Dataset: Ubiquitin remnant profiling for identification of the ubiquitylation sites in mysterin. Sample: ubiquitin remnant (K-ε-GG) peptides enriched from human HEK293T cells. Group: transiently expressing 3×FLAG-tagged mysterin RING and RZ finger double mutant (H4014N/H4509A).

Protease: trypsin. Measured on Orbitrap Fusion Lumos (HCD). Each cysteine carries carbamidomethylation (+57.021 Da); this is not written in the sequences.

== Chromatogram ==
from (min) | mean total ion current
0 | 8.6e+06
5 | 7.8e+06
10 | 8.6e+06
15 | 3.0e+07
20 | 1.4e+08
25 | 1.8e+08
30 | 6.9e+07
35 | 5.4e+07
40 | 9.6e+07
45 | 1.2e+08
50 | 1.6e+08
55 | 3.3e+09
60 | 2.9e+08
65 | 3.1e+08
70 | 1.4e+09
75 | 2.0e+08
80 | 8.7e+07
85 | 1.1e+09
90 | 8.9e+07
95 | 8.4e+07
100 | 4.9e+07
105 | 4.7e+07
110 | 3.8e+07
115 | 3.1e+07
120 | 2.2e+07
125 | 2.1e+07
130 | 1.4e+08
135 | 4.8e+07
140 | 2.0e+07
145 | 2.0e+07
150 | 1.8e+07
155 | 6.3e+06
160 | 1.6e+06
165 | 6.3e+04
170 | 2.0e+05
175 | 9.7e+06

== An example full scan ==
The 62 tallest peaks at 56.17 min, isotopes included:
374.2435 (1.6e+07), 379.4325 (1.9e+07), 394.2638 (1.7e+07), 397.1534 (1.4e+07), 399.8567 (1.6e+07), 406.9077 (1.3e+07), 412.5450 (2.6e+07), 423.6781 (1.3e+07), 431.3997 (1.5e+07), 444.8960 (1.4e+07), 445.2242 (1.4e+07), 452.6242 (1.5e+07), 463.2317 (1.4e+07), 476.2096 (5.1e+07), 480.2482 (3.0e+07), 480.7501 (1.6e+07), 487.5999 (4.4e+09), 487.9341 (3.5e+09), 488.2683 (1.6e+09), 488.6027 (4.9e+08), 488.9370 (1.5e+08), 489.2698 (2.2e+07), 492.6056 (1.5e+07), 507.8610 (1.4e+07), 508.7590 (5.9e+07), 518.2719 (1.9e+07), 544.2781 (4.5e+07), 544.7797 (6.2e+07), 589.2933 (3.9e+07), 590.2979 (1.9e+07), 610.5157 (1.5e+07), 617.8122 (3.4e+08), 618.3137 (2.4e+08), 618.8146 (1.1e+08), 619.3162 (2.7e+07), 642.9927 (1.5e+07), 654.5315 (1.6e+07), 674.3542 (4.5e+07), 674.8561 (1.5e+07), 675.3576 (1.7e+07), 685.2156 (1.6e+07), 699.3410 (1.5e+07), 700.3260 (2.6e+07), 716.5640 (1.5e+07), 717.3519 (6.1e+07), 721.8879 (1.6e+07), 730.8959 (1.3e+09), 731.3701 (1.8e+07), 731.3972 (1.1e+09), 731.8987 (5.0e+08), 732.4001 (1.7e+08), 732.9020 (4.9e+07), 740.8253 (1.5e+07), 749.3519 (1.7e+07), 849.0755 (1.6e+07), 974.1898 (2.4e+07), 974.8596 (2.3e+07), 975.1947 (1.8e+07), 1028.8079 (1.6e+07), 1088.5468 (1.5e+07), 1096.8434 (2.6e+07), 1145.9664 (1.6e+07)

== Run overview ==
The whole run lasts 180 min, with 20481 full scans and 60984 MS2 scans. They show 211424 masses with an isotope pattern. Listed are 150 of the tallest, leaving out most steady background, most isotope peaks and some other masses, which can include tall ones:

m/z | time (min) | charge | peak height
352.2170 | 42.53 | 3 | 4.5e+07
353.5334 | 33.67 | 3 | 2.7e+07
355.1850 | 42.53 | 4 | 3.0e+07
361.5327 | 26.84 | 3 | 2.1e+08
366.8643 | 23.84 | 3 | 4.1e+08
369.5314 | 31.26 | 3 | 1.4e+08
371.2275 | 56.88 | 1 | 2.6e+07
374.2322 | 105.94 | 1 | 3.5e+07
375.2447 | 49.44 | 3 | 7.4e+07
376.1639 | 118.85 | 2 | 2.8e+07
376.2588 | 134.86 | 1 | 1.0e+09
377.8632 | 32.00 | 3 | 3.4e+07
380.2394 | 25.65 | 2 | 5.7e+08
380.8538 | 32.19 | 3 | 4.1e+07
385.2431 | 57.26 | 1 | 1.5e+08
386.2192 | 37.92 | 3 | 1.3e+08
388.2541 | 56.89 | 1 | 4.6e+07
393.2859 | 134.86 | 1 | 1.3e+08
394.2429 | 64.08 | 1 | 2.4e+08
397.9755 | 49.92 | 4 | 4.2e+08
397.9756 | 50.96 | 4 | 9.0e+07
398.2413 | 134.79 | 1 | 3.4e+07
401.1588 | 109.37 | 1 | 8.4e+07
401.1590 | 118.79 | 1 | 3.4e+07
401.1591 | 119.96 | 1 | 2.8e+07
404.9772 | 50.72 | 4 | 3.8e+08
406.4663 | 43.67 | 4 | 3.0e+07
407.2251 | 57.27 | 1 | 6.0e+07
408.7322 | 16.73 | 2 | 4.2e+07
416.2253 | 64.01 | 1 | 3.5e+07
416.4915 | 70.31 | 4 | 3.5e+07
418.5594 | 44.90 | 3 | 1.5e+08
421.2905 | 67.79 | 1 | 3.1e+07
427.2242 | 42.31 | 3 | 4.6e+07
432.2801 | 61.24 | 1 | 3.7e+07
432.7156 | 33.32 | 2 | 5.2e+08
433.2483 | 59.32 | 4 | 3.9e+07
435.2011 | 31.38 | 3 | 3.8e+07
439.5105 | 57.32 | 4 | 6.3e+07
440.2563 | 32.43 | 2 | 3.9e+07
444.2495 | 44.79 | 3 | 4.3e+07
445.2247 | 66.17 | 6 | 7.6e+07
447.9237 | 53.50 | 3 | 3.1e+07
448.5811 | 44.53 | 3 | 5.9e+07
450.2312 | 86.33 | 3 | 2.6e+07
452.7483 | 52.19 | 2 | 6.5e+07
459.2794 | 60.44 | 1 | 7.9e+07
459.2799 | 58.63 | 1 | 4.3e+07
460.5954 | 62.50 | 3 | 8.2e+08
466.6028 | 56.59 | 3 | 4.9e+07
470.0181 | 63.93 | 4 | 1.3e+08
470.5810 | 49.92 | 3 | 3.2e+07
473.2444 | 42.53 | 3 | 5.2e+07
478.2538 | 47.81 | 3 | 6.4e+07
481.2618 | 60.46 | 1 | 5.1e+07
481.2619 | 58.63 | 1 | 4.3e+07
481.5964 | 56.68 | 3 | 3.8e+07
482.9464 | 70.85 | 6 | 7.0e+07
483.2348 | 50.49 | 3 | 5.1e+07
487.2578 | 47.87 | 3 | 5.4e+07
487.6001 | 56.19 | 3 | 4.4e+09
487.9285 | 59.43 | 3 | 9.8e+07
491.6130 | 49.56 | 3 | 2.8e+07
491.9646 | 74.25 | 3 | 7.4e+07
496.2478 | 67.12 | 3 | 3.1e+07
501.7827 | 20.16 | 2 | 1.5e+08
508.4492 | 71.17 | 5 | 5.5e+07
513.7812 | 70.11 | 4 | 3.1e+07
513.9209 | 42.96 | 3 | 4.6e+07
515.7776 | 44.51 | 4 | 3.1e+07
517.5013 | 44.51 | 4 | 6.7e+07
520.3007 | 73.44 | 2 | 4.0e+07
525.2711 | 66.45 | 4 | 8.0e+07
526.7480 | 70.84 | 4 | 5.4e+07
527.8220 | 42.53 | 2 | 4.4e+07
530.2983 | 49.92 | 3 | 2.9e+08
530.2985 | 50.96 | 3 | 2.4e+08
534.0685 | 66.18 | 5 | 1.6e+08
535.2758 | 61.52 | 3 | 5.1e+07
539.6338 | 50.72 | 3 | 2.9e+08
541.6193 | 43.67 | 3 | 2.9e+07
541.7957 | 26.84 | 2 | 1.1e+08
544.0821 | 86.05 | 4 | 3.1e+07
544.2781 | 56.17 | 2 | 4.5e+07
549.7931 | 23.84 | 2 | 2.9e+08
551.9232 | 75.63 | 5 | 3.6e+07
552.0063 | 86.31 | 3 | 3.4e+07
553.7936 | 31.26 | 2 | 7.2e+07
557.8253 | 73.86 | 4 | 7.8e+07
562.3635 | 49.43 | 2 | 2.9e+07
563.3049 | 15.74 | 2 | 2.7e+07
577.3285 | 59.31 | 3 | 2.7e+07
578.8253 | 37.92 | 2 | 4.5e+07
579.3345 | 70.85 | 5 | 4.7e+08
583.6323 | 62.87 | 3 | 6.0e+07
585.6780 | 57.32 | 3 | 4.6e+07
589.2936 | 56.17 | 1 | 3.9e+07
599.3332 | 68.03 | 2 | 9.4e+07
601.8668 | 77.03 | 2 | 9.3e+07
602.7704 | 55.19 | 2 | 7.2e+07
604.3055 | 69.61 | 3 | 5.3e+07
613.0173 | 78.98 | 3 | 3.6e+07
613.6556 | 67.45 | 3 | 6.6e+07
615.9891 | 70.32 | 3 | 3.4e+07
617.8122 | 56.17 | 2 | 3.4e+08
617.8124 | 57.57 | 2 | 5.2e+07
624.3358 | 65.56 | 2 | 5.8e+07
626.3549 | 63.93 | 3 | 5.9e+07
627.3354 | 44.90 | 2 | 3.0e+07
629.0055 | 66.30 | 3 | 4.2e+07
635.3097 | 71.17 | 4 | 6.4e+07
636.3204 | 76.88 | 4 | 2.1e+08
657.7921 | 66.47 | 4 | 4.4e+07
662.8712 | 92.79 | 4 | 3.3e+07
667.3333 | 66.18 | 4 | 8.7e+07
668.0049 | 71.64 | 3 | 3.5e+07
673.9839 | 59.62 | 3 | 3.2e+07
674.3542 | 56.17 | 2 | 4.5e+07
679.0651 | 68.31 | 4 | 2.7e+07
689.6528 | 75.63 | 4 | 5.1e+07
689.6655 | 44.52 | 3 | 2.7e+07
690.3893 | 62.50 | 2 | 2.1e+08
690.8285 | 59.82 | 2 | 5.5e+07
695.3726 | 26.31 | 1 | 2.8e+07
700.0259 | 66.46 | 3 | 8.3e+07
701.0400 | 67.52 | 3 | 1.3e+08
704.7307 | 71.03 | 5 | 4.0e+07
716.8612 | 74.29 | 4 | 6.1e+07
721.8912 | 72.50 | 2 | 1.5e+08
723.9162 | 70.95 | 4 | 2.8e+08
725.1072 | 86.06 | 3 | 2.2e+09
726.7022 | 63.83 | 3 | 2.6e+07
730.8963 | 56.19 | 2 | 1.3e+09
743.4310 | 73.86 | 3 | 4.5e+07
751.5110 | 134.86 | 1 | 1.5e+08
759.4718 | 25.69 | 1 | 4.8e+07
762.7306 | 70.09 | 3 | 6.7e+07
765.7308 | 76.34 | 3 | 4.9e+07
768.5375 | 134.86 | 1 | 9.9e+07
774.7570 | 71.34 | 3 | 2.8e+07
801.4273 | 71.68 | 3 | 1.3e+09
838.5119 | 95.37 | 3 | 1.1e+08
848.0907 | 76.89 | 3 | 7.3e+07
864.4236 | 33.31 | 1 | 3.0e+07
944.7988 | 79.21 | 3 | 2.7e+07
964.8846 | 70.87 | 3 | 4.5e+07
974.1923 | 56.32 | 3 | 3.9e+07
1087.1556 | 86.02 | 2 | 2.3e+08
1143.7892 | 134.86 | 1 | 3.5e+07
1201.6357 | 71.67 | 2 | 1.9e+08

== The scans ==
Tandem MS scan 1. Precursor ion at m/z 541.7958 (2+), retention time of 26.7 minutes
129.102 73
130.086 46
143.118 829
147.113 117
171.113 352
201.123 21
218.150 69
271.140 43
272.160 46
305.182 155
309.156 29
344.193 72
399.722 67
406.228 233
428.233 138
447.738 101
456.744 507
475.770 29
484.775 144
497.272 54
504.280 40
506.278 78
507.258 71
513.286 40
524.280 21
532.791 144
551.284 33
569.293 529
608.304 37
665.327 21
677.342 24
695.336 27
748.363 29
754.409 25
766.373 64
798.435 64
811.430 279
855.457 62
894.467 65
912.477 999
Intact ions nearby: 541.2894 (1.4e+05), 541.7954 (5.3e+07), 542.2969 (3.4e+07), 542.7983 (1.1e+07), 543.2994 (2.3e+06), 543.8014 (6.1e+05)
Sequences that fit:
1. AVTK(gg)YTSAK	0.99
Source protein: Histone H2B type 1-J (H2BC11, P06899) (or a close relative)
Peaks accounted for:
ion	m/z
y(1)-H2O	129.102
y(1)-NH3	130.086
a(2)	143.118
y(1)	147.113
b(2)	171.113
y(2)-NH3	201.123
y(2)	218.150
b(3)	272.160
y(3)	305.182
internal TK(gg)	344.193
y(4)	406.228
y(7)-H2O^2	447.738
y(7)^2	456.744
b(4)-NH3	497.272
y(8)^2	506.278
internal TK(gg)Y	507.258
precursor-H2O^2	532.791
y(5)-H2O	551.284
y(5)	569.293
internal TK(gg)YT	608.304
y(6)	811.430
y(7)-H2O	894.467
y(7)	912.477

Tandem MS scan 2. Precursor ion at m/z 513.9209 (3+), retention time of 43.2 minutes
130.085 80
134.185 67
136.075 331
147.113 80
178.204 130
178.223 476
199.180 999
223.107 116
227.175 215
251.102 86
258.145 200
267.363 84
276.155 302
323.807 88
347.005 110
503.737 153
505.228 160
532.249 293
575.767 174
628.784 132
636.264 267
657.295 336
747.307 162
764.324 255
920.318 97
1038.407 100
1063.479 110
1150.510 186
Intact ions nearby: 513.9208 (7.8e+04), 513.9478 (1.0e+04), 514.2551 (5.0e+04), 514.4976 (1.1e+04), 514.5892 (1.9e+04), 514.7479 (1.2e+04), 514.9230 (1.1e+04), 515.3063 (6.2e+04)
Sequences that fit:
1. LIYSGK(gg)QMNDEK	0.99
Source protein: Ubiquitin-like protein NEDD8 (NEDD8, Q15843)
Peaks accounted for:
ion	m/z
y(1)-NH3	130.085
imm Y	136.075
y(1)	147.113
a(2)	199.180
internal YS-CO	223.107
b(2)	227.175
internal YS	251.102
y(2)-H2O	258.145
y(2)	276.155
y(7)^2	503.737
y(4)	505.228
y(8)^2	532.249
y(9)^2	575.767
y(5)	636.264
y(10)^2	657.295
y(6)-NH3	747.307
y(6)	764.324
y(8)	1063.479
y(9)	1150.510

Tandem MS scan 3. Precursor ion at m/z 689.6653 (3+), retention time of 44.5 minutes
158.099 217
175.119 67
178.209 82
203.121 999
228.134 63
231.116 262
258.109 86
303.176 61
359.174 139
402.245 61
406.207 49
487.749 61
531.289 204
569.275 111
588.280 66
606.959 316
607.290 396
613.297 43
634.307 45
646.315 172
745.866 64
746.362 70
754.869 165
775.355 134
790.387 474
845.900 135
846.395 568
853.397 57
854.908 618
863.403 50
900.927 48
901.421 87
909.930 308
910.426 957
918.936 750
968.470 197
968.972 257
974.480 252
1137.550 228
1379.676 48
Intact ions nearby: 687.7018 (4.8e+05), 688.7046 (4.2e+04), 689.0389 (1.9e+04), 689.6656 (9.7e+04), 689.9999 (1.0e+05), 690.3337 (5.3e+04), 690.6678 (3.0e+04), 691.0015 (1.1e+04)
Sequences that fit:
1. MVQEAEK(gg)YKAEDEVQR	0.99
Source protein: Heat shock 70 kDa protein 1A (HSPA1A, P0DMV8)
Peaks accounted for:
ion	m/z
y(1)	175.119
a(2)	203.121
internal VQ	228.134
b(2)	231.116
internal QE	258.109
y(2)	303.176
b(3)	359.174
y(3)	402.245
internal K(gg)Y	406.207
y(8)^2	487.749
y(4)	531.289
y(9)^2	569.275
y(5)	646.315
y(11)-H2O^2	745.866
y(11)-NH3^2	746.362
y(11)^2	754.869
y(6)	775.355
y(12)^2	790.387
y(13)-H2O^2	845.900
y(7)	846.395
y(13)^2	854.908
y(14)-H2O^2	909.930
y(14)-NH3^2	910.426
y(14)^2	918.936
y(15)^2	968.470
y(15)^2 isotope	968.972
y(8)	974.480
y(9)	1137.550
y(10)	1379.676

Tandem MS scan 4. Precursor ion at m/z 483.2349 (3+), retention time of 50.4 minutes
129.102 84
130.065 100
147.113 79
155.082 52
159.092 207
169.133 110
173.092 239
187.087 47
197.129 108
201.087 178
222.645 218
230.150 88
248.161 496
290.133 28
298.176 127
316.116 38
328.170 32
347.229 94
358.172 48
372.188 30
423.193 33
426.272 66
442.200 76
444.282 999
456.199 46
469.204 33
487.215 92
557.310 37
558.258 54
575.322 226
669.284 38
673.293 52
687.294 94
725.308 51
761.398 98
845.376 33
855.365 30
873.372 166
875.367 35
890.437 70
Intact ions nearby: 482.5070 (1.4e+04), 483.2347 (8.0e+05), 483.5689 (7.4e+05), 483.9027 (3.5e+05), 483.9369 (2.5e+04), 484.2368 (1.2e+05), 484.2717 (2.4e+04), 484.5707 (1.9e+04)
Sequences that fit:
1. AEDK(gg)EWMPVTK	0.99
Source protein: Small ribosomal subunit protein uS5 (RPS2, P15880)
Peaks accounted for:
ion	m/z
y(1)-H2O	129.102
y(1)	147.113
imm W	159.092
internal PV-CO	169.133
a(2)	173.092
internal PV	197.129
b(2)	201.087
y(4)^2	222.645
y(2)-H2O	230.150
y(2)	248.161
internal PVT	298.176
b(3)	316.116
internal MPV	328.170
y(3)	347.229
internal DK(gg)	358.172
internal K(gg)E	372.188
y(4)-H2O	426.272
y(4)	444.282
internal EDK(gg)-H2O	469.204
internal EDK(gg)	487.215
y(5)-H2O	557.310
b(4)	558.258
y(5)	575.322
b(5)-H2O	669.284
internal DK(gg)EW	673.293
b(5)	687.294
y(6)	761.398
a(6)	845.376
b(6)-H2O	855.365
b(6)	873.372
y(7)	890.437

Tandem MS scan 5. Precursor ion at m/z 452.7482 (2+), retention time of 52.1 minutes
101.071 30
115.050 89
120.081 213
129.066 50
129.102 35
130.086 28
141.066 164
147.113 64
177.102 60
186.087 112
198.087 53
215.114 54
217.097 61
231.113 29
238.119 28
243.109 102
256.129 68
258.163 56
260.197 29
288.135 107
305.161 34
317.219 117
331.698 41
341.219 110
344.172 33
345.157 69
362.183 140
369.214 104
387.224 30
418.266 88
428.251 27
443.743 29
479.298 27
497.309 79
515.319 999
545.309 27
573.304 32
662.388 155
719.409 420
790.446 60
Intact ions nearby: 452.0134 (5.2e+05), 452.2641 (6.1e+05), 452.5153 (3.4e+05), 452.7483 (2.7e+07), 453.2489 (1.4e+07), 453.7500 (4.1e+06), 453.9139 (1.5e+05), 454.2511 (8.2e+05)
Sequences that fit:
1. GGAGFPTGLK	0.99
Source protein: NADH dehydrogenase [ubiquinone] flavoprotein 1, mitochondrial (NDUFV1, P49821)
Peaks accounted for:
ion	m/z
internal GA-CO	101.071
b(2)	115.050
imm F	120.081
internal GA	129.066
y(1)-H2O	129.102
y(1)-NH3	130.086
y(1)	147.113
b(3)	186.087
a(4)	215.114
internal PTG-H2O	238.119
b(4)	243.109
internal PTG	256.129
y(5)^2	258.163
y(2)	260.197
y(3)	317.219
y(6)^2	331.698
internal PTGL	369.214
y(4)	418.266
precursor-H2O^2	443.743
y(5)-H2O	497.309
y(5)	515.319
y(6)	662.388
y(7)	719.409
y(8)	790.446

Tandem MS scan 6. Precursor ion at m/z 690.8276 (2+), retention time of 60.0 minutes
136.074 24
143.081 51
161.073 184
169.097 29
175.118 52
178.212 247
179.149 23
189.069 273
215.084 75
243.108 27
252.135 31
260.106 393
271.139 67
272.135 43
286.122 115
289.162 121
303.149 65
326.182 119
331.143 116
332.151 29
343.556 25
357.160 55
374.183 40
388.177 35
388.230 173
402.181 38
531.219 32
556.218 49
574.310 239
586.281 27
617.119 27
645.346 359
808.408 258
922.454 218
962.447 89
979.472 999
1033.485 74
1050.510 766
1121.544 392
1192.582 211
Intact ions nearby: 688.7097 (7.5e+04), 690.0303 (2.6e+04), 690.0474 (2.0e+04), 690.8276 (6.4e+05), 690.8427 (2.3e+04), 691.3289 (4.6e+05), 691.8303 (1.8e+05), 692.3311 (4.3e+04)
Sequences that fit:
1. GMAAAGNYAWVNR	0.99
Source protein: RNA-splicing ligase RtcB homolog (RTCB, Q9Y3I0)
Peaks accounted for:
ion	m/z
imm Y	136.074
internal AA	143.081
a(2)	161.073
y(1)	175.118
b(2)	189.069
internal AGN	243.108
b(3)	260.106
internal AAAG	271.139
y(2)-NH3	272.135
y(2)	289.162
a(4)	303.149
b(4)	331.143
a(5)	374.183
y(3)	388.230
b(5)	402.181
b(7)-NH3	556.218
y(4)	574.310
y(5)	645.346
y(6)	808.408
y(7)	922.454
y(8)-NH3	962.447
y(8)	979.472
y(9)-NH3	1033.485
y(9)	1050.510
y(10)	1121.544
y(11)	1192.582

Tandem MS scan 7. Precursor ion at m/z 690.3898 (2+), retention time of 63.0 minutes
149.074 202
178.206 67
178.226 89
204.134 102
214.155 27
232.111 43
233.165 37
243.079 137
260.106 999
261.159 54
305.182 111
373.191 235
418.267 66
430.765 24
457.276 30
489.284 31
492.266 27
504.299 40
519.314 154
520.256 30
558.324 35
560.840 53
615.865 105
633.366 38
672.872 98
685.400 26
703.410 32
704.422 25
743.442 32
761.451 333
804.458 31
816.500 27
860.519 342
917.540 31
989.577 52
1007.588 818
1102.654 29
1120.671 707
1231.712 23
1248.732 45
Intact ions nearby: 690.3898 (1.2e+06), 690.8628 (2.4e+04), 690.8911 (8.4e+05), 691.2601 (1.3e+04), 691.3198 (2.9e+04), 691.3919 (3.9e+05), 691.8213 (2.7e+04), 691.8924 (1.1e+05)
Sequences that fit:
1. MQIFVK(gg)TLTGK	0.99
Source protein: Ubiquitin-ribosomal protein eS31 fusion protein (RPS27A, P62979) (or a close relative)
Peaks accounted for:
ion	m/z
y(2)	204.134
a(2)	232.111
internal IF-CO	233.165
b(2)-NH3	243.079
b(2)	260.106
internal IF	261.159
y(3)	305.182
b(3)	373.191
y(4)	418.267
y(7)^2	430.765
internal K(gg)TL	457.276
internal FVK(gg)	489.284
a(4)	492.266
y(8)^2	504.299
y(5)	519.314
b(4)	520.256
internal K(gg)TLT	558.324
y(9)^2	560.840
y(10)-H2O^2	615.865
y(6)-H2O	743.442
y(6)	761.451
y(7)	860.519
y(8)-H2O	989.577
y(8)	1007.588
y(9)-H2O	1102.654
y(9)	1120.671
y(10)-NH3	1231.712
y(10)	1248.732

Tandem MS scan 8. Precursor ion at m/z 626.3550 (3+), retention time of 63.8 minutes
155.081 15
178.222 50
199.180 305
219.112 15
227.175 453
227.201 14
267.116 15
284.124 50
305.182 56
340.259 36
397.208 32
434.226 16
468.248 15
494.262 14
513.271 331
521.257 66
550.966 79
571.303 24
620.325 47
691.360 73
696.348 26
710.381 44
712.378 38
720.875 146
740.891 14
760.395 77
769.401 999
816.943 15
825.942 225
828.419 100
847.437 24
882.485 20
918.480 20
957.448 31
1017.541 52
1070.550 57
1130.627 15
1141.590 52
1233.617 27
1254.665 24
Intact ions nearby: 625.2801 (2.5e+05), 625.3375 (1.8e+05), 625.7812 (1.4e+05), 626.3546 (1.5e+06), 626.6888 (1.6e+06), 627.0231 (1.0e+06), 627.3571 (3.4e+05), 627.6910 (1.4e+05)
Sequences that fit:
1. LLLPGELAK(gg)HAVSEGTK	0.99
Source protein: Histone H2B type 1-D (H2BC5, P58876) (or a close relative)
Peaks accounted for:
ion	m/z
internal PG	155.081
a(2)	199.180
b(2)	227.175
internal PGE	284.124
y(3)	305.182
b(3)	340.259
internal LPGE	397.208
y(4)	434.226
internal PGELA	468.248
y(14)^3	513.271
y(5)	521.257
y(15)^3	550.966
y(10)^2	571.303
y(6)	620.325
y(7)	691.360
internal PGELAK(gg)	710.381
y(13)^2	720.875
y(14)-H2O^2	760.395
y(14)^2	769.401
y(15)-H2O^2	816.943
y(15)^2	825.942
y(8)	828.419
y(16)^2	882.485
y(9)	1070.550
y(10)	1141.590

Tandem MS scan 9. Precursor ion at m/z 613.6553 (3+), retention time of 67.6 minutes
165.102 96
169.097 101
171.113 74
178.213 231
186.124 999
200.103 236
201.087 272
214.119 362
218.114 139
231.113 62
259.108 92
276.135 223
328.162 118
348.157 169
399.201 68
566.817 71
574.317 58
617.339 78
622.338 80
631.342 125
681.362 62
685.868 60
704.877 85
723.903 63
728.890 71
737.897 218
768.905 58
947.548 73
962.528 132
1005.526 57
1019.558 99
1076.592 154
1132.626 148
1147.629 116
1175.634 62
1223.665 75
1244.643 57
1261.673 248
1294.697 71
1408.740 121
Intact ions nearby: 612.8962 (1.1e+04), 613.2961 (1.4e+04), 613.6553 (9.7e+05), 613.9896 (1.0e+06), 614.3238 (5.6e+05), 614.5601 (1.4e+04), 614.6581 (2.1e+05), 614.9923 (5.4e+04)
Sequences that fit:
1. NVNAGGHK(gg)LGLGLEFQA	0.90
Source protein: Non-selective voltage-gated ion channel VDAC1 (VDAC1, P21796)
Peaks accounted for:
ion	m/z
internal LG	171.113
a(2)	186.124
y(2)-H2O	200.103
y(2)-NH3	201.087
b(2)	214.119
y(2)	218.114
internal FQ	276.135
b(3)	328.162
y(3)-NH3	348.157
b(4)	399.201
b(14)-H2O^2	728.890
b(14)^2	737.897
b(9)	1005.526
a(11)	1147.629
b(11)	1175.634

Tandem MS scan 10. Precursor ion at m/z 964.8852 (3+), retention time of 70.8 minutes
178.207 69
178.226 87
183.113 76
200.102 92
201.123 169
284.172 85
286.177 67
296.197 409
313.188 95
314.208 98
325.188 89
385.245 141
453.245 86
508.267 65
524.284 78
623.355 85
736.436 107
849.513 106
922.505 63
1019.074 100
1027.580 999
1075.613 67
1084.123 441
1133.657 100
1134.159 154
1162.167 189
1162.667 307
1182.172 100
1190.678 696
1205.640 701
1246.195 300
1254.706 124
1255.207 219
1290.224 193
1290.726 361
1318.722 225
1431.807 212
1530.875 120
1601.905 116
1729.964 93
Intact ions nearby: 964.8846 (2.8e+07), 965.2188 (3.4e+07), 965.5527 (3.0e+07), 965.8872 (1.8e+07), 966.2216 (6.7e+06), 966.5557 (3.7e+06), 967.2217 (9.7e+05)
Sequences that fit:
1. VTIAQGGVLPNIQAVLLPKK(gg)TESHHK	0.60
2. VTIAQGGVLPNIQAVLLPK(gg)KTESHHK	0.40
Source protein: Histone H2A type 1-D (H2AC7, P20671) (or a close relative)
Peaks accounted for (top candidate):
ion	m/z
b(2)-H2O	183.113
internal AQ	200.102
b(2)	201.123
y(2)	284.172
internal TIA	286.177
b(3)-H2O	296.197
internal IAQ	313.188
b(3)	314.208
internal LPN	325.188
b(4)	385.245
internal PNIQ	453.245
y(4)	508.267
internal PNIQA	524.284
internal PNIQAV	623.355
y(17)-NH3^2	1019.074
y(17)^2	1027.580
y(18)-NH3^2	1075.613
y(18)^2	1084.123
y(19)^2	1133.657
y(19)^2 isotope	1134.159
y(20)^2	1162.167
y(20)^2 isotope	1162.667
y(21)-NH3^2	1182.172
y(21)^2	1190.678
y(9)	1205.640
y(22)-NH3^2	1246.195
y(22)^2	1254.706
y(22)^2 isotope	1255.207
y(23)^2	1290.224
y(23)^2 isotope	1290.726
y(10)	1318.722
y(11)	1431.807
y(12)	1530.875
y(13)	1601.905
y(14)	1729.964

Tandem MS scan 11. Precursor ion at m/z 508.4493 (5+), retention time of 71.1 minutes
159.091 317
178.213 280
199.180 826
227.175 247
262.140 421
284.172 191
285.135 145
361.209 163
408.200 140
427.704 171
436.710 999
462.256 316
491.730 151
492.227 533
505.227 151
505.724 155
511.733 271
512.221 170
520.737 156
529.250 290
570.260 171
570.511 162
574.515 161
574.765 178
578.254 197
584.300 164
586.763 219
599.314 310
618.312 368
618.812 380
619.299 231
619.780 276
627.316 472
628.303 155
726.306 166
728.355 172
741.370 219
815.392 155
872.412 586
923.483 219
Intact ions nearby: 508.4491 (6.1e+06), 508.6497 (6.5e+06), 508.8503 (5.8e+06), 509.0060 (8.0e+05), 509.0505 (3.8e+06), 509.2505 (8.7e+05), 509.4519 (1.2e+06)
Sequences that fit:
1. LIQFHFHWGSLDGQGSEHTVDK	0.99
Source protein: Carbonic anhydrase 2 (CA2, P00918)
Peaks accounted for:
ion	m/z
imm W	159.091
a(2)	199.180
b(2)	227.175
y(2)	262.140
internal FH	285.135
y(3)	361.209
y(7)^2	408.200
y(8)-H2O^2	427.704
y(8)^2	436.710
y(4)	462.256
y(9)-H2O^2	491.730
y(9)-NH3^2	492.227
y(10)-NH3^2	520.737
y(10)^2	529.250
y(11)-NH3^2	578.254
y(11)^2	586.763
y(5)	599.314
b(10)-H2O^2	618.312
b(10)-H2O^2 isotope	618.812
b(10)^2	627.316
y(6)	728.355
b(12)^2	741.370
y(7)	815.392
y(8)	872.412
b(7)	923.483

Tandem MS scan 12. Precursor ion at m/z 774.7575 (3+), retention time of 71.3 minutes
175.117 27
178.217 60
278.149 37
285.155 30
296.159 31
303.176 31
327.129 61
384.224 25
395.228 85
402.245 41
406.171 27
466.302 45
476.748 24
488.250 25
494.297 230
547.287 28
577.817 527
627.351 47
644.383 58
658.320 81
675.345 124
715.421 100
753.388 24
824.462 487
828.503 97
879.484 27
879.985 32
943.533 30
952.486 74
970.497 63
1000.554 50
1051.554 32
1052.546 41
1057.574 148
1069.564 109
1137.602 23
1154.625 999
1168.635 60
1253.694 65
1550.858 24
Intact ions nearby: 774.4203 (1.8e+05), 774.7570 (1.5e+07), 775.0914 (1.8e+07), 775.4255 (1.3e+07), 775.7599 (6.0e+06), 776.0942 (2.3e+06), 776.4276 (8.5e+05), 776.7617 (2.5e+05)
Sequences that fit:
1. VGINYQPPTVVPGGDLAK(gg)VQR	0.99
Source protein: Tubulin alpha-1A chain (TUBA1A, Q71U36) (or a close relative)
Peaks accounted for:
ion	m/z
y(1)	175.117
internal PPT-H2O	278.149
internal GIN	285.155
internal PPT	296.159
y(2)	303.176
internal PGGD	327.129
b(4)	384.224
internal PPTV	395.228
y(3)	402.245
internal NYQ	406.171
internal PPTVV	494.297
b(5)	547.287
y(10)^2	577.817
y(11)^2	627.351
y(4)	644.383
b(6)-NH3	658.320
b(6)	675.345
y(5)	715.421
y(15)^2	824.462
y(6)	828.503
y(16)-H2O^2	879.484
y(16)-NH3^2	879.985
y(7)	943.533
b(9)-H2O	952.486
b(9)	970.497
y(8)	1000.554
b(10)-H2O	1051.554
b(10)-NH3	1052.546
y(9)	1057.574
b(10)	1069.564
y(10)-NH3	1137.602
y(10)	1154.625
b(11)	1168.635
y(11)	1253.694
y(14)	1550.858

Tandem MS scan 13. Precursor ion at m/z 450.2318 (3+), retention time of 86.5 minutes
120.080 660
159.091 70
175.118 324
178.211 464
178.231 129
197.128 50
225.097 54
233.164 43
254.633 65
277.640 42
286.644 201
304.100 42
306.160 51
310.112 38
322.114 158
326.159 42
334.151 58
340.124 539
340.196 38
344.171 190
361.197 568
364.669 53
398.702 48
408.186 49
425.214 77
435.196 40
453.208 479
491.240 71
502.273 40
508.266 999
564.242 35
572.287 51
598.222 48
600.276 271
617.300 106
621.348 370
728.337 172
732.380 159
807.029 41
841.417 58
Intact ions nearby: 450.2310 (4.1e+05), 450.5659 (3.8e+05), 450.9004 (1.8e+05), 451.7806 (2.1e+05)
Sequences that fit:
1. DSHIFQLFWR	0.99
Source protein: E3 ubiquitin-protein ligase RNF213 (RNF213, Q63HN8)
Peaks accounted for:
ion	m/z
imm F	120.080
imm W	159.091
y(1)	175.118
internal SH	225.097
y(3)^2	254.633
b(3)-H2O	322.114
b(3)	340.124
y(2)-NH3	344.171
y(2)	361.197
b(6)^2	364.669
a(4)	425.214
b(4)-H2O	435.196
b(4)	453.208
y(3)-NH3	491.240
y(3)	508.266
b(5)	600.276
y(4)	621.348
b(6)	728.337
y(5)-NH3	732.380
b(7)	841.417

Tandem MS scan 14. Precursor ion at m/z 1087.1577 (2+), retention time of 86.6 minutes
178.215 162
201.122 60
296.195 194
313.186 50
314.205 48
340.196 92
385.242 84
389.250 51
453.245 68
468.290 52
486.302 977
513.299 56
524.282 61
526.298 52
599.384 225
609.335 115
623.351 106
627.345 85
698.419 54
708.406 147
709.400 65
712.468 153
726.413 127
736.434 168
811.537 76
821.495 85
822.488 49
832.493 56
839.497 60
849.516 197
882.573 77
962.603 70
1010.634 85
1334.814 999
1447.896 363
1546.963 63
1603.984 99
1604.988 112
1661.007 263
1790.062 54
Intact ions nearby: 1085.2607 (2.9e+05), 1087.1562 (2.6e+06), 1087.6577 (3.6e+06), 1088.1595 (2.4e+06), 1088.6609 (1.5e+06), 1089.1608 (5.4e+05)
Sequences that fit:
1. VTIAQGGVLPNIQAVLLPK(gg)K	0.99
Source protein: Histone H2AX (H2AX, P16104) (or a close relative)
Peaks accounted for:
ion	m/z
b(2)	201.122
b(3)-H2O	296.195
internal IAQ	313.186
b(3)	314.205
internal PK(gg)	340.196
b(4)	385.242
y(2)	389.250
internal PNIQ	453.245
y(3)-H2O	468.290
y(3)	486.302
b(5)	513.299
internal PNIQA	524.282
y(4)	599.384
b(7)-H2O	609.335
internal PNIQAV	623.351
b(7)	627.345
a(8)	698.419
b(8)-H2O	708.406
y(5)	712.468
b(8)	726.413
y(6)	811.537
b(9)	839.497
y(7)	882.573
y(8)	1010.634
y(11)	1334.814
y(12)	1447.896
y(13)	1546.963
y(14)	1603.984
y(14) isotope	1604.988
y(15)	1661.007

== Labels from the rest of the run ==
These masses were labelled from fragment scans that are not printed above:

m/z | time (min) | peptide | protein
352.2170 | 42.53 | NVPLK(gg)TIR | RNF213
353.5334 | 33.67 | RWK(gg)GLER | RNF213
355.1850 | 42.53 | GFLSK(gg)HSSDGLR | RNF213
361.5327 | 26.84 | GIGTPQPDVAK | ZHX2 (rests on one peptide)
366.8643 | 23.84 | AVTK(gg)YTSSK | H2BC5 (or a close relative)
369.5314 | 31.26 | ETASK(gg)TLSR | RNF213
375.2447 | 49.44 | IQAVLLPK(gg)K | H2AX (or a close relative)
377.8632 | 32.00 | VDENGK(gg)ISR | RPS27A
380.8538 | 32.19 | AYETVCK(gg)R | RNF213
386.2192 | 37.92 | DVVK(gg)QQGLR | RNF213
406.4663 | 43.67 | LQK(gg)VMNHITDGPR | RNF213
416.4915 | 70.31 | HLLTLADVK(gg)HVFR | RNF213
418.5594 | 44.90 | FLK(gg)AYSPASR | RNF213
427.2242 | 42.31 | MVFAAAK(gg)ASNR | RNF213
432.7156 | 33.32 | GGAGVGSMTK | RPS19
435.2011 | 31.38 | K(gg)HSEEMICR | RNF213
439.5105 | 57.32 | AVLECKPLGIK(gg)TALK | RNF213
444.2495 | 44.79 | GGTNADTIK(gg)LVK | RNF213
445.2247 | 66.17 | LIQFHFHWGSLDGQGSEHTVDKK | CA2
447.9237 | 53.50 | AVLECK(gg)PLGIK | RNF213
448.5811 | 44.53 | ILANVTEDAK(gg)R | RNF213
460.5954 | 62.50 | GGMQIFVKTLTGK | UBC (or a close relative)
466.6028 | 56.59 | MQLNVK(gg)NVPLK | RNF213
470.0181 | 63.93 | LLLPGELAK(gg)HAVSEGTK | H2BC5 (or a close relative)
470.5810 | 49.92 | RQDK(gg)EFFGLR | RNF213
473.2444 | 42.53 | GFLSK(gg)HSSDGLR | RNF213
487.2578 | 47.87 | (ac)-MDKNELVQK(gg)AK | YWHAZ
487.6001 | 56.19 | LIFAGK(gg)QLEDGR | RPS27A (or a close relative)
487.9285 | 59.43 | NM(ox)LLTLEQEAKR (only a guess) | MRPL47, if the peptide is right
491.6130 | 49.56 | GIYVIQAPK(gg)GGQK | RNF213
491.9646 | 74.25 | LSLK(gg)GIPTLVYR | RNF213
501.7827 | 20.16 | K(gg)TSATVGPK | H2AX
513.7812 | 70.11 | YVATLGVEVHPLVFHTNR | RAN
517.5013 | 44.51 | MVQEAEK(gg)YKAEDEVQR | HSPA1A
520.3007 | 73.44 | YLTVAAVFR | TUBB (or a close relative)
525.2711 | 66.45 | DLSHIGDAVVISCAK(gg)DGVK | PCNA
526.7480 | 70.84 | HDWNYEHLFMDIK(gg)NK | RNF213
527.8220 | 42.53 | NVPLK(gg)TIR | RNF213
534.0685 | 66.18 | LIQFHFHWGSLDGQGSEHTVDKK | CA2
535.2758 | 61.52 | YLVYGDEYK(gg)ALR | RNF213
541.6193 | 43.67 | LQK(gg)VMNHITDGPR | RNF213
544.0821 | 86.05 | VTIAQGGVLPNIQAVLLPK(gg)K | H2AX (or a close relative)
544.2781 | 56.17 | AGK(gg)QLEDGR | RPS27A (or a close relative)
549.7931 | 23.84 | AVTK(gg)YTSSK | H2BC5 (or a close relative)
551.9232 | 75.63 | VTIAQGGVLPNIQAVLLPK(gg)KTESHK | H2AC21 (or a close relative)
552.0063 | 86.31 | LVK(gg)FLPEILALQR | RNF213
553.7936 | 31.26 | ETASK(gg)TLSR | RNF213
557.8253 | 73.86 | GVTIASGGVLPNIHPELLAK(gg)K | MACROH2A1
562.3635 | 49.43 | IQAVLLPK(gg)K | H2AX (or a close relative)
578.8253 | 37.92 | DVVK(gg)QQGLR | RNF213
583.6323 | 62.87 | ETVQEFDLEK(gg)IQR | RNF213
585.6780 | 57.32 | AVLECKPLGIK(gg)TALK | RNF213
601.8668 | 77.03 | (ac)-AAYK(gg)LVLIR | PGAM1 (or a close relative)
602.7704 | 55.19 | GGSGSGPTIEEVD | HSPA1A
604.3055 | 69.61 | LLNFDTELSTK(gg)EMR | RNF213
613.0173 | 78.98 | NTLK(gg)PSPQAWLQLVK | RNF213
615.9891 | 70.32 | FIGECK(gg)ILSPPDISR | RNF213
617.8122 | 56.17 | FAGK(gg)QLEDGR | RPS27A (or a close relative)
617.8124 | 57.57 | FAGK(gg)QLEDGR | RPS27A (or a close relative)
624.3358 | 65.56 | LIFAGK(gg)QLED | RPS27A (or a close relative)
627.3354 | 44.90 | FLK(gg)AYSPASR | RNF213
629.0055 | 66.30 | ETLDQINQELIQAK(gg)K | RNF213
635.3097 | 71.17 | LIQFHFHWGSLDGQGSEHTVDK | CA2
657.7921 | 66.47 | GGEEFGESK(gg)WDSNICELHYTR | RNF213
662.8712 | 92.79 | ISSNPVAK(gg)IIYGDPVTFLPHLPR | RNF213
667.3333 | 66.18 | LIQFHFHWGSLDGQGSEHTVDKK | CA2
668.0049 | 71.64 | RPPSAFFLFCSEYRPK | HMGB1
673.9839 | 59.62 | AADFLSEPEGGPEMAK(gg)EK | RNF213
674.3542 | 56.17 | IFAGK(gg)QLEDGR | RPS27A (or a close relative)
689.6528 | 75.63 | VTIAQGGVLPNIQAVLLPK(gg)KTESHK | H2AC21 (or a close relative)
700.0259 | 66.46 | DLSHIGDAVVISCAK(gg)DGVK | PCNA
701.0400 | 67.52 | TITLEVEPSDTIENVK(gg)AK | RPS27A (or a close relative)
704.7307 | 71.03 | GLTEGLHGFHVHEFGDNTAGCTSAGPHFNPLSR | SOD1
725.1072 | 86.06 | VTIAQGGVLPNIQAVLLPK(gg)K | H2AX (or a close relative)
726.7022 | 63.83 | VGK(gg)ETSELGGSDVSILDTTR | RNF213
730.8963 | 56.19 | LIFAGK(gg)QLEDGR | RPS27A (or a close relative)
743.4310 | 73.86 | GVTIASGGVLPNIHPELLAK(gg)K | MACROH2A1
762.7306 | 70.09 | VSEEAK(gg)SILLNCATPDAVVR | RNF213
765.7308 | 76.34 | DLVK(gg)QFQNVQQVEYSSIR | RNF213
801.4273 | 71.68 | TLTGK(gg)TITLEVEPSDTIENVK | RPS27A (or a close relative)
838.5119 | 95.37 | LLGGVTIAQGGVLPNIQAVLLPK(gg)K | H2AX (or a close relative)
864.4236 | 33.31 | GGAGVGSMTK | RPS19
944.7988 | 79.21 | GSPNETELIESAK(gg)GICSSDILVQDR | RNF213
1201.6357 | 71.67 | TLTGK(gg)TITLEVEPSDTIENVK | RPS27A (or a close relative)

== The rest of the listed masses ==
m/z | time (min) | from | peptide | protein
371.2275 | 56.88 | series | likely an ethoxylated polymer, one of a series with steps of C2H4O | -
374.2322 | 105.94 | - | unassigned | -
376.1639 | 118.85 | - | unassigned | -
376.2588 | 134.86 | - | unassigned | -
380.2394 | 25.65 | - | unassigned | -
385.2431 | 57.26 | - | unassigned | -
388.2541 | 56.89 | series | likely an ethoxylated polymer, one of a series with steps of C2H4O | -
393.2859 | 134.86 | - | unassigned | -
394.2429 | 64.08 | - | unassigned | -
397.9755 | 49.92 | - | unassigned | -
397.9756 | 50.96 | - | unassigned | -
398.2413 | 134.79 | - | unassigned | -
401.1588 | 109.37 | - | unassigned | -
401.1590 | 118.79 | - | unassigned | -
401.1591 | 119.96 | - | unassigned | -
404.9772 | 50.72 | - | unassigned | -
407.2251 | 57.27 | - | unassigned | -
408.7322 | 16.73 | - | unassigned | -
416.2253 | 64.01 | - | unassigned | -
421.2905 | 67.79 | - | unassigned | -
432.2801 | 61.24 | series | likely an ethoxylated polymer, one of a series with steps of C2H4O | -
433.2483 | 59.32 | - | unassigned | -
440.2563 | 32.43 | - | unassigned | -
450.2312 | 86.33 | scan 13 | DSHIFQLFWR | RNF213
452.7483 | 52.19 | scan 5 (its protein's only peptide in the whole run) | GGAGFPTGLK | NDUFV1 (rests on one peptide)
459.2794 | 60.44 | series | likely an ethoxylated polymer, one of a series with steps of C2H4O | -
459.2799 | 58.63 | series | likely an ethoxylated polymer, one of a series with steps of C2H4O | -
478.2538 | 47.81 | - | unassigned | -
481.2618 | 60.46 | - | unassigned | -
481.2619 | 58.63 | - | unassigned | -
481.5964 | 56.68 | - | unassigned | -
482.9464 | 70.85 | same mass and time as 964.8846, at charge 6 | VTIAQGGVLPNIQAVLLPKK(gg)TESHHK (site uncertain) | H2AC7 (or a close relative)
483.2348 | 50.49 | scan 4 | AEDK(gg)EWMPVTK | RPS2
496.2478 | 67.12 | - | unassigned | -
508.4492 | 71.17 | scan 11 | LIQFHFHWGSLDGQGSEHTVDK | CA2
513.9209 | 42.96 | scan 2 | LIYSGK(gg)QMNDEK | NEDD8
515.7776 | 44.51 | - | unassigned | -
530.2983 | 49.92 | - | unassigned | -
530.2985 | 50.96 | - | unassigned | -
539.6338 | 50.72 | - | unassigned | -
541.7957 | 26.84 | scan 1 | AVTK(gg)YTSAK | H2BC11 (or a close relative)
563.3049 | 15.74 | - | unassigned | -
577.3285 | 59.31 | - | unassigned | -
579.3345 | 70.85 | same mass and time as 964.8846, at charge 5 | VTIAQGGVLPNIQAVLLPKK(gg)TESHHK (site uncertain) | H2AC7 (or a close relative)
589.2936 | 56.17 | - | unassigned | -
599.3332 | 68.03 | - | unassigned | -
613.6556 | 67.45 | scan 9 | NVNAGGHK(gg)LGLGLEFQA | VDAC1
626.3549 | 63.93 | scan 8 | LLLPGELAK(gg)HAVSEGTK | H2BC5 (or a close relative)
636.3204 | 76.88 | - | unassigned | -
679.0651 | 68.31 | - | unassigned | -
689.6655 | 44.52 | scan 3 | MVQEAEK(gg)YKAEDEVQR | HSPA1A
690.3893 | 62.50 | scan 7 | MQIFVK(gg)TLTGK | RPS27A (or a close relative)
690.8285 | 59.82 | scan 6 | GMAAAGNYAWVNR | RTCB
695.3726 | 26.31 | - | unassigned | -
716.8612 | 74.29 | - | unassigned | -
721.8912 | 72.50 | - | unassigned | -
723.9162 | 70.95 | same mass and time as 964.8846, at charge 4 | VTIAQGGVLPNIQAVLLPKK(gg)TESHHK (site uncertain) | H2AC7 (or a close relative)
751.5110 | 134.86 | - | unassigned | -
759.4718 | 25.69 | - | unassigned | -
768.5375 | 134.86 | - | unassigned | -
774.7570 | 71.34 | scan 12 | VGINYQPPTVVPGGDLAK(gg)VQR | TUBA1A (or a close relative)
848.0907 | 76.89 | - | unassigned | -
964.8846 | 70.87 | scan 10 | VTIAQGGVLPNIQAVLLPKK(gg)TESHHK (site uncertain) | H2AC7 (or a close relative)
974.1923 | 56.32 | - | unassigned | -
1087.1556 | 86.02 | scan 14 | VTIAQGGVLPNIQAVLLPK(gg)K | H2AX (or a close relative)
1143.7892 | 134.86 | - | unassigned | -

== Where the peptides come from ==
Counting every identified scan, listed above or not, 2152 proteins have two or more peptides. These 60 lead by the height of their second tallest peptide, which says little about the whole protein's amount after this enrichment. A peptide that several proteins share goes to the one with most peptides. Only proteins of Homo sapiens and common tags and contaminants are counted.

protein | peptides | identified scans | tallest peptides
Ubiquitin-ribosomal protein eS31 fusion protein (RPS27A, P62979) | 42 | 499 | 4.4e+09 1.3e+09 1.1e+09
Histone H2AX (H2AX, P16104) | 25 | 109 | 2.2e+09 1.5e+08 1.1e+08
E3 ubiquitin-protein ligase RNF213 (RNF213, Q63HN8) | 444 | 1501 | 1.5e+08 1.4e+08 1.3e+08
Histone H2B type 1-D (H2BC5, P58876) | 23 | 76 | 4.1e+08 1.3e+08 3.5e+07
Heat shock 70 kDa protein 1A (HSPA1A, P0DMV8) | 43 | 107 | 7.2e+07 6.7e+07 1.4e+07
Carbonic anhydrase 2 (CA2, P00918) | 17 | 111 | 1.6e+08 6.4e+07 4.0e+06
Core histone macro-H2A.1 (MACROH2A1, O75367) | 22 | 72 | 7.8e+07 2.3e+07 1.9e+07
Tubulin alpha-1A chain (TUBA1A, Q71U36) (or a close relative) | 31 | 123 | 2.8e+07 1.6e+07 1.4e+07
Tubulin beta chain (TUBB, P07437) | 32 | 99 | 4.0e+07 1.4e+07 5.9e+06
Serine protease 1 (PRSS1, P00760, Bos taurus), a common contaminant | 6 | 16 | 2.4e+07 1.4e+07 1.2e+07
SERPINE1 mRNA-binding protein 1 (SERBP1, Q8NC51) | 7 | 15 | 1.9e+07 1.4e+07 1.2e+05
Elongation factor 1-alpha 1 (EEF1A1, P68104) (or a close relative) | 38 | 230 | 1.5e+07 1.3e+07 7.3e+06
Transitional endoplasmic reticulum ATPase (VCP, P55072) | 38 | 68 | 1.3e+07 1.3e+07 1.1e+07
Ubiquitin-like protein NEDD8 (NEDD8, Q15843) | 14 | 42 | 4.6e+07 1.2e+07 5.9e+06
Small ribosomal subunit protein uS5 (RPS2, P15880) | 17 | 36 | 5.1e+07 1.2e+07 4.5e+06
Histone H3.3 (H3-3A, P84243) | 10 | 16 | 1.3e+07 1.2e+07 8.9e+06
Proteasomal ubiquitin receptor ADRM1 (ADRM1, Q16186) | 9 | 16 | 1.2e+07 1.2e+07 2.8e+06
Eukaryotic initiation factor 4A-I (EIF4A1, P60842) | 31 | 87 | 1.3e+07 9.2e+06 7.7e+06
E3 ubiquitin-protein ligase ARIH1 (ARIH1, Q9Y4X5) | 7 | 24 | 8.4e+06 8.3e+06 4.4e+05
Small ribosomal subunit protein uS10 (RPS20, P60866) | 4 | 10 | 1.8e+07 8.3e+06 6.9e+06
L-lactate dehydrogenase B chain (LDHB, P07195) | 18 | 32 | 1.7e+07 8.1e+06 6.7e+06
14-3-3 protein epsilon (YWHAE, P62258) | 20 | 34 | 1.4e+07 7.9e+06 2.5e+06
Histone H1.2 (H1-2, P16403) | 19 | 43 | 8.5e+06 7.7e+06 5.3e+06
Heterogeneous nuclear ribonucleoproteins C1/C2 (HNRNPC, P07910) | 19 | 29 | 9.2e+06 7.7e+06 2.9e+06
Actin, cytoplasmic 2 (ACTG1, P63261) | 28 | 91 | 1.3e+07 7.5e+06 6.7e+06
Small ribosomal subunit protein eS10 (RPS10, P46783) | 10 | 30 | 1.1e+07 7.1e+06 3.3e+06
Non-selective voltage-gated ion channel VDAC3 (VDAC3, Q9Y277) | 7 | 16 | 2.3e+07 7.1e+06 2.0e+06
Secretory carrier-associated membrane protein 3 (SCAMP3, O14828) | 8 | 18 | 1.1e+07 7.0e+06 2.8e+06
Heterogeneous nuclear ribonucleoprotein D0 (HNRNPD, Q14103) | 9 | 16 | 2.5e+07 7.0e+06 9.1e+05
Small ubiquitin-related modifier 2 (SUMO2, P61956) | 10 | 23 | 1.1e+07 6.9e+06 4.7e+06
Heat shock cognate 71 kDa protein (HSPA8, P11142) | 43 | 75 | 3.6e+07 6.8e+06 5.6e+06
Poly(rC)-binding protein 1 (PCBP1, Q15365) | 5 | 12 | 8.7e+06 6.8e+06 2.9e+06
Non-selective voltage-gated ion channel VDAC1 (VDAC1, P21796) | 16 | 38 | 6.6e+07 6.7e+06 1.8e+06
Transmembrane and ubiquitin-like domain-containing protein 1 (TMUB1, Q9BVT8) | 2 | 10 | 1.1e+07 6.7e+06
Heterogeneous nuclear ribonucleoprotein U (HNRNPU, Q00839) | 45 | 84 | 7.4e+06 6.6e+06 3.1e+06
14-3-3 protein zeta/delta (YWHAZ, P63104) | 14 | 25 | 5.4e+07 6.4e+06 5.0e+06
Proliferating cell nuclear antigen (PCNA, P12004) | 11 | 32 | 8.3e+07 6.2e+06 1.2e+06
Heat shock protein HSP 90-beta (HSP90AB1, P08238) | 52 | 99 | 1.2e+07 6.0e+06 3.6e+06
ADP/ATP translocase 2 (SLC25A5, P05141) | 16 | 45 | 6.5e+06 6.0e+06 2.3e+06
Large ribosomal subunit protein eL20 (RPL18A, Q02543) | 11 | 14 | 5.8e+06 5.8e+06 1.1e+06
Proteasome subunit alpha type-6 (PSMA6, P60900) | 8 | 12 | 1.2e+07 5.5e+06 3.2e+05
Heterogeneous nuclear ribonucleoprotein A/B (HNRNPAB, Q99729) | 14 | 24 | 2.0e+07 5.4e+06 3.4e+06
Histone H4 (H4C1, P62805) | 13 | 33 | 1.3e+07 5.2e+06 2.8e+06
Ubiquitin-conjugating enzyme E2 N (UBE2N, P61088) | 5 | 10 | 1.0e+07 5.2e+06 3.9e+06
Fatty acid synthase (FASN, P49327) | 66 | 105 | 5.9e+06 5.0e+06 3.1e+06
Ubiquitin-like modifier-activating enzyme 1 (UBA1, P22314) | 34 | 102 | 1.5e+07 5.0e+06 3.7e+06
Serine/threonine-protein phosphatase 2A 65 kDa regulatory subunit A alpha isoform (PPP2R1A, P30153) | 23 | 33 | 1.1e+07 5.0e+06 2.4e+06
Elongation factor 2 (EEF2, P13639) | 54 | 94 | 5.4e+06 4.9e+06 2.2e+06
Proteasome subunit alpha type-2 (PSMA2, P25787) | 9 | 19 | 5.9e+06 4.9e+06 8.4e+05
Lactoylglutathione lyase (GLO1, Q04760) | 14 | 31 | 5.8e+06 4.5e+06 2.1e+06
ATP synthase F(1) complex subunit alpha, mitochondrial (ATP5F1A, P25705) | 19 | 29 | 5.0e+06 4.5e+06 3.1e+06
14-3-3 protein beta/alpha (YWHAB, P31946) | 9 | 16 | 2.0e+07 4.5e+06 3.0e+06
Small ribosomal subunit protein RACK1 (RACK1, P63244) | 23 | 45 | 5.5e+06 4.3e+06 2.5e+06
Large ribosomal subunit protein eL19 (RPL19, P84098) | 8 | 15 | 4.4e+06 4.2e+06 2.1e+06
Glyceraldehyde-3-phosphate dehydrogenase (GAPDH, P04406) | 26 | 57 | 4.5e+06 4.1e+06 2.9e+06
FAS-associated factor 2 (FAF2, Q96CS3) | 15 | 32 | 4.2e+06 4.1e+06 1.2e+06
Cysteine-rich hydrophobic domain-containing protein 2 (CHIC2, Q9UKJ5) | 2 | 5 | 7.5e+06 4.1e+06
Dolichyl-diphosphooligosaccharide--protein glycosyltransferase subunit 1 (RPN1, P04843) | 18 | 28 | 4.2e+06 3.9e+06 1.0e+06
Poly [ADP-ribose] polymerase 1 (PARP1, P09874) | 64 | 92 | 4.2e+06 3.8e+06 2.4e+06
Non-POU domain-containing octamer-binding protein (NONO, Q15233) | 26 | 44 | 4.0e+06 3.8e+06 2.7e+06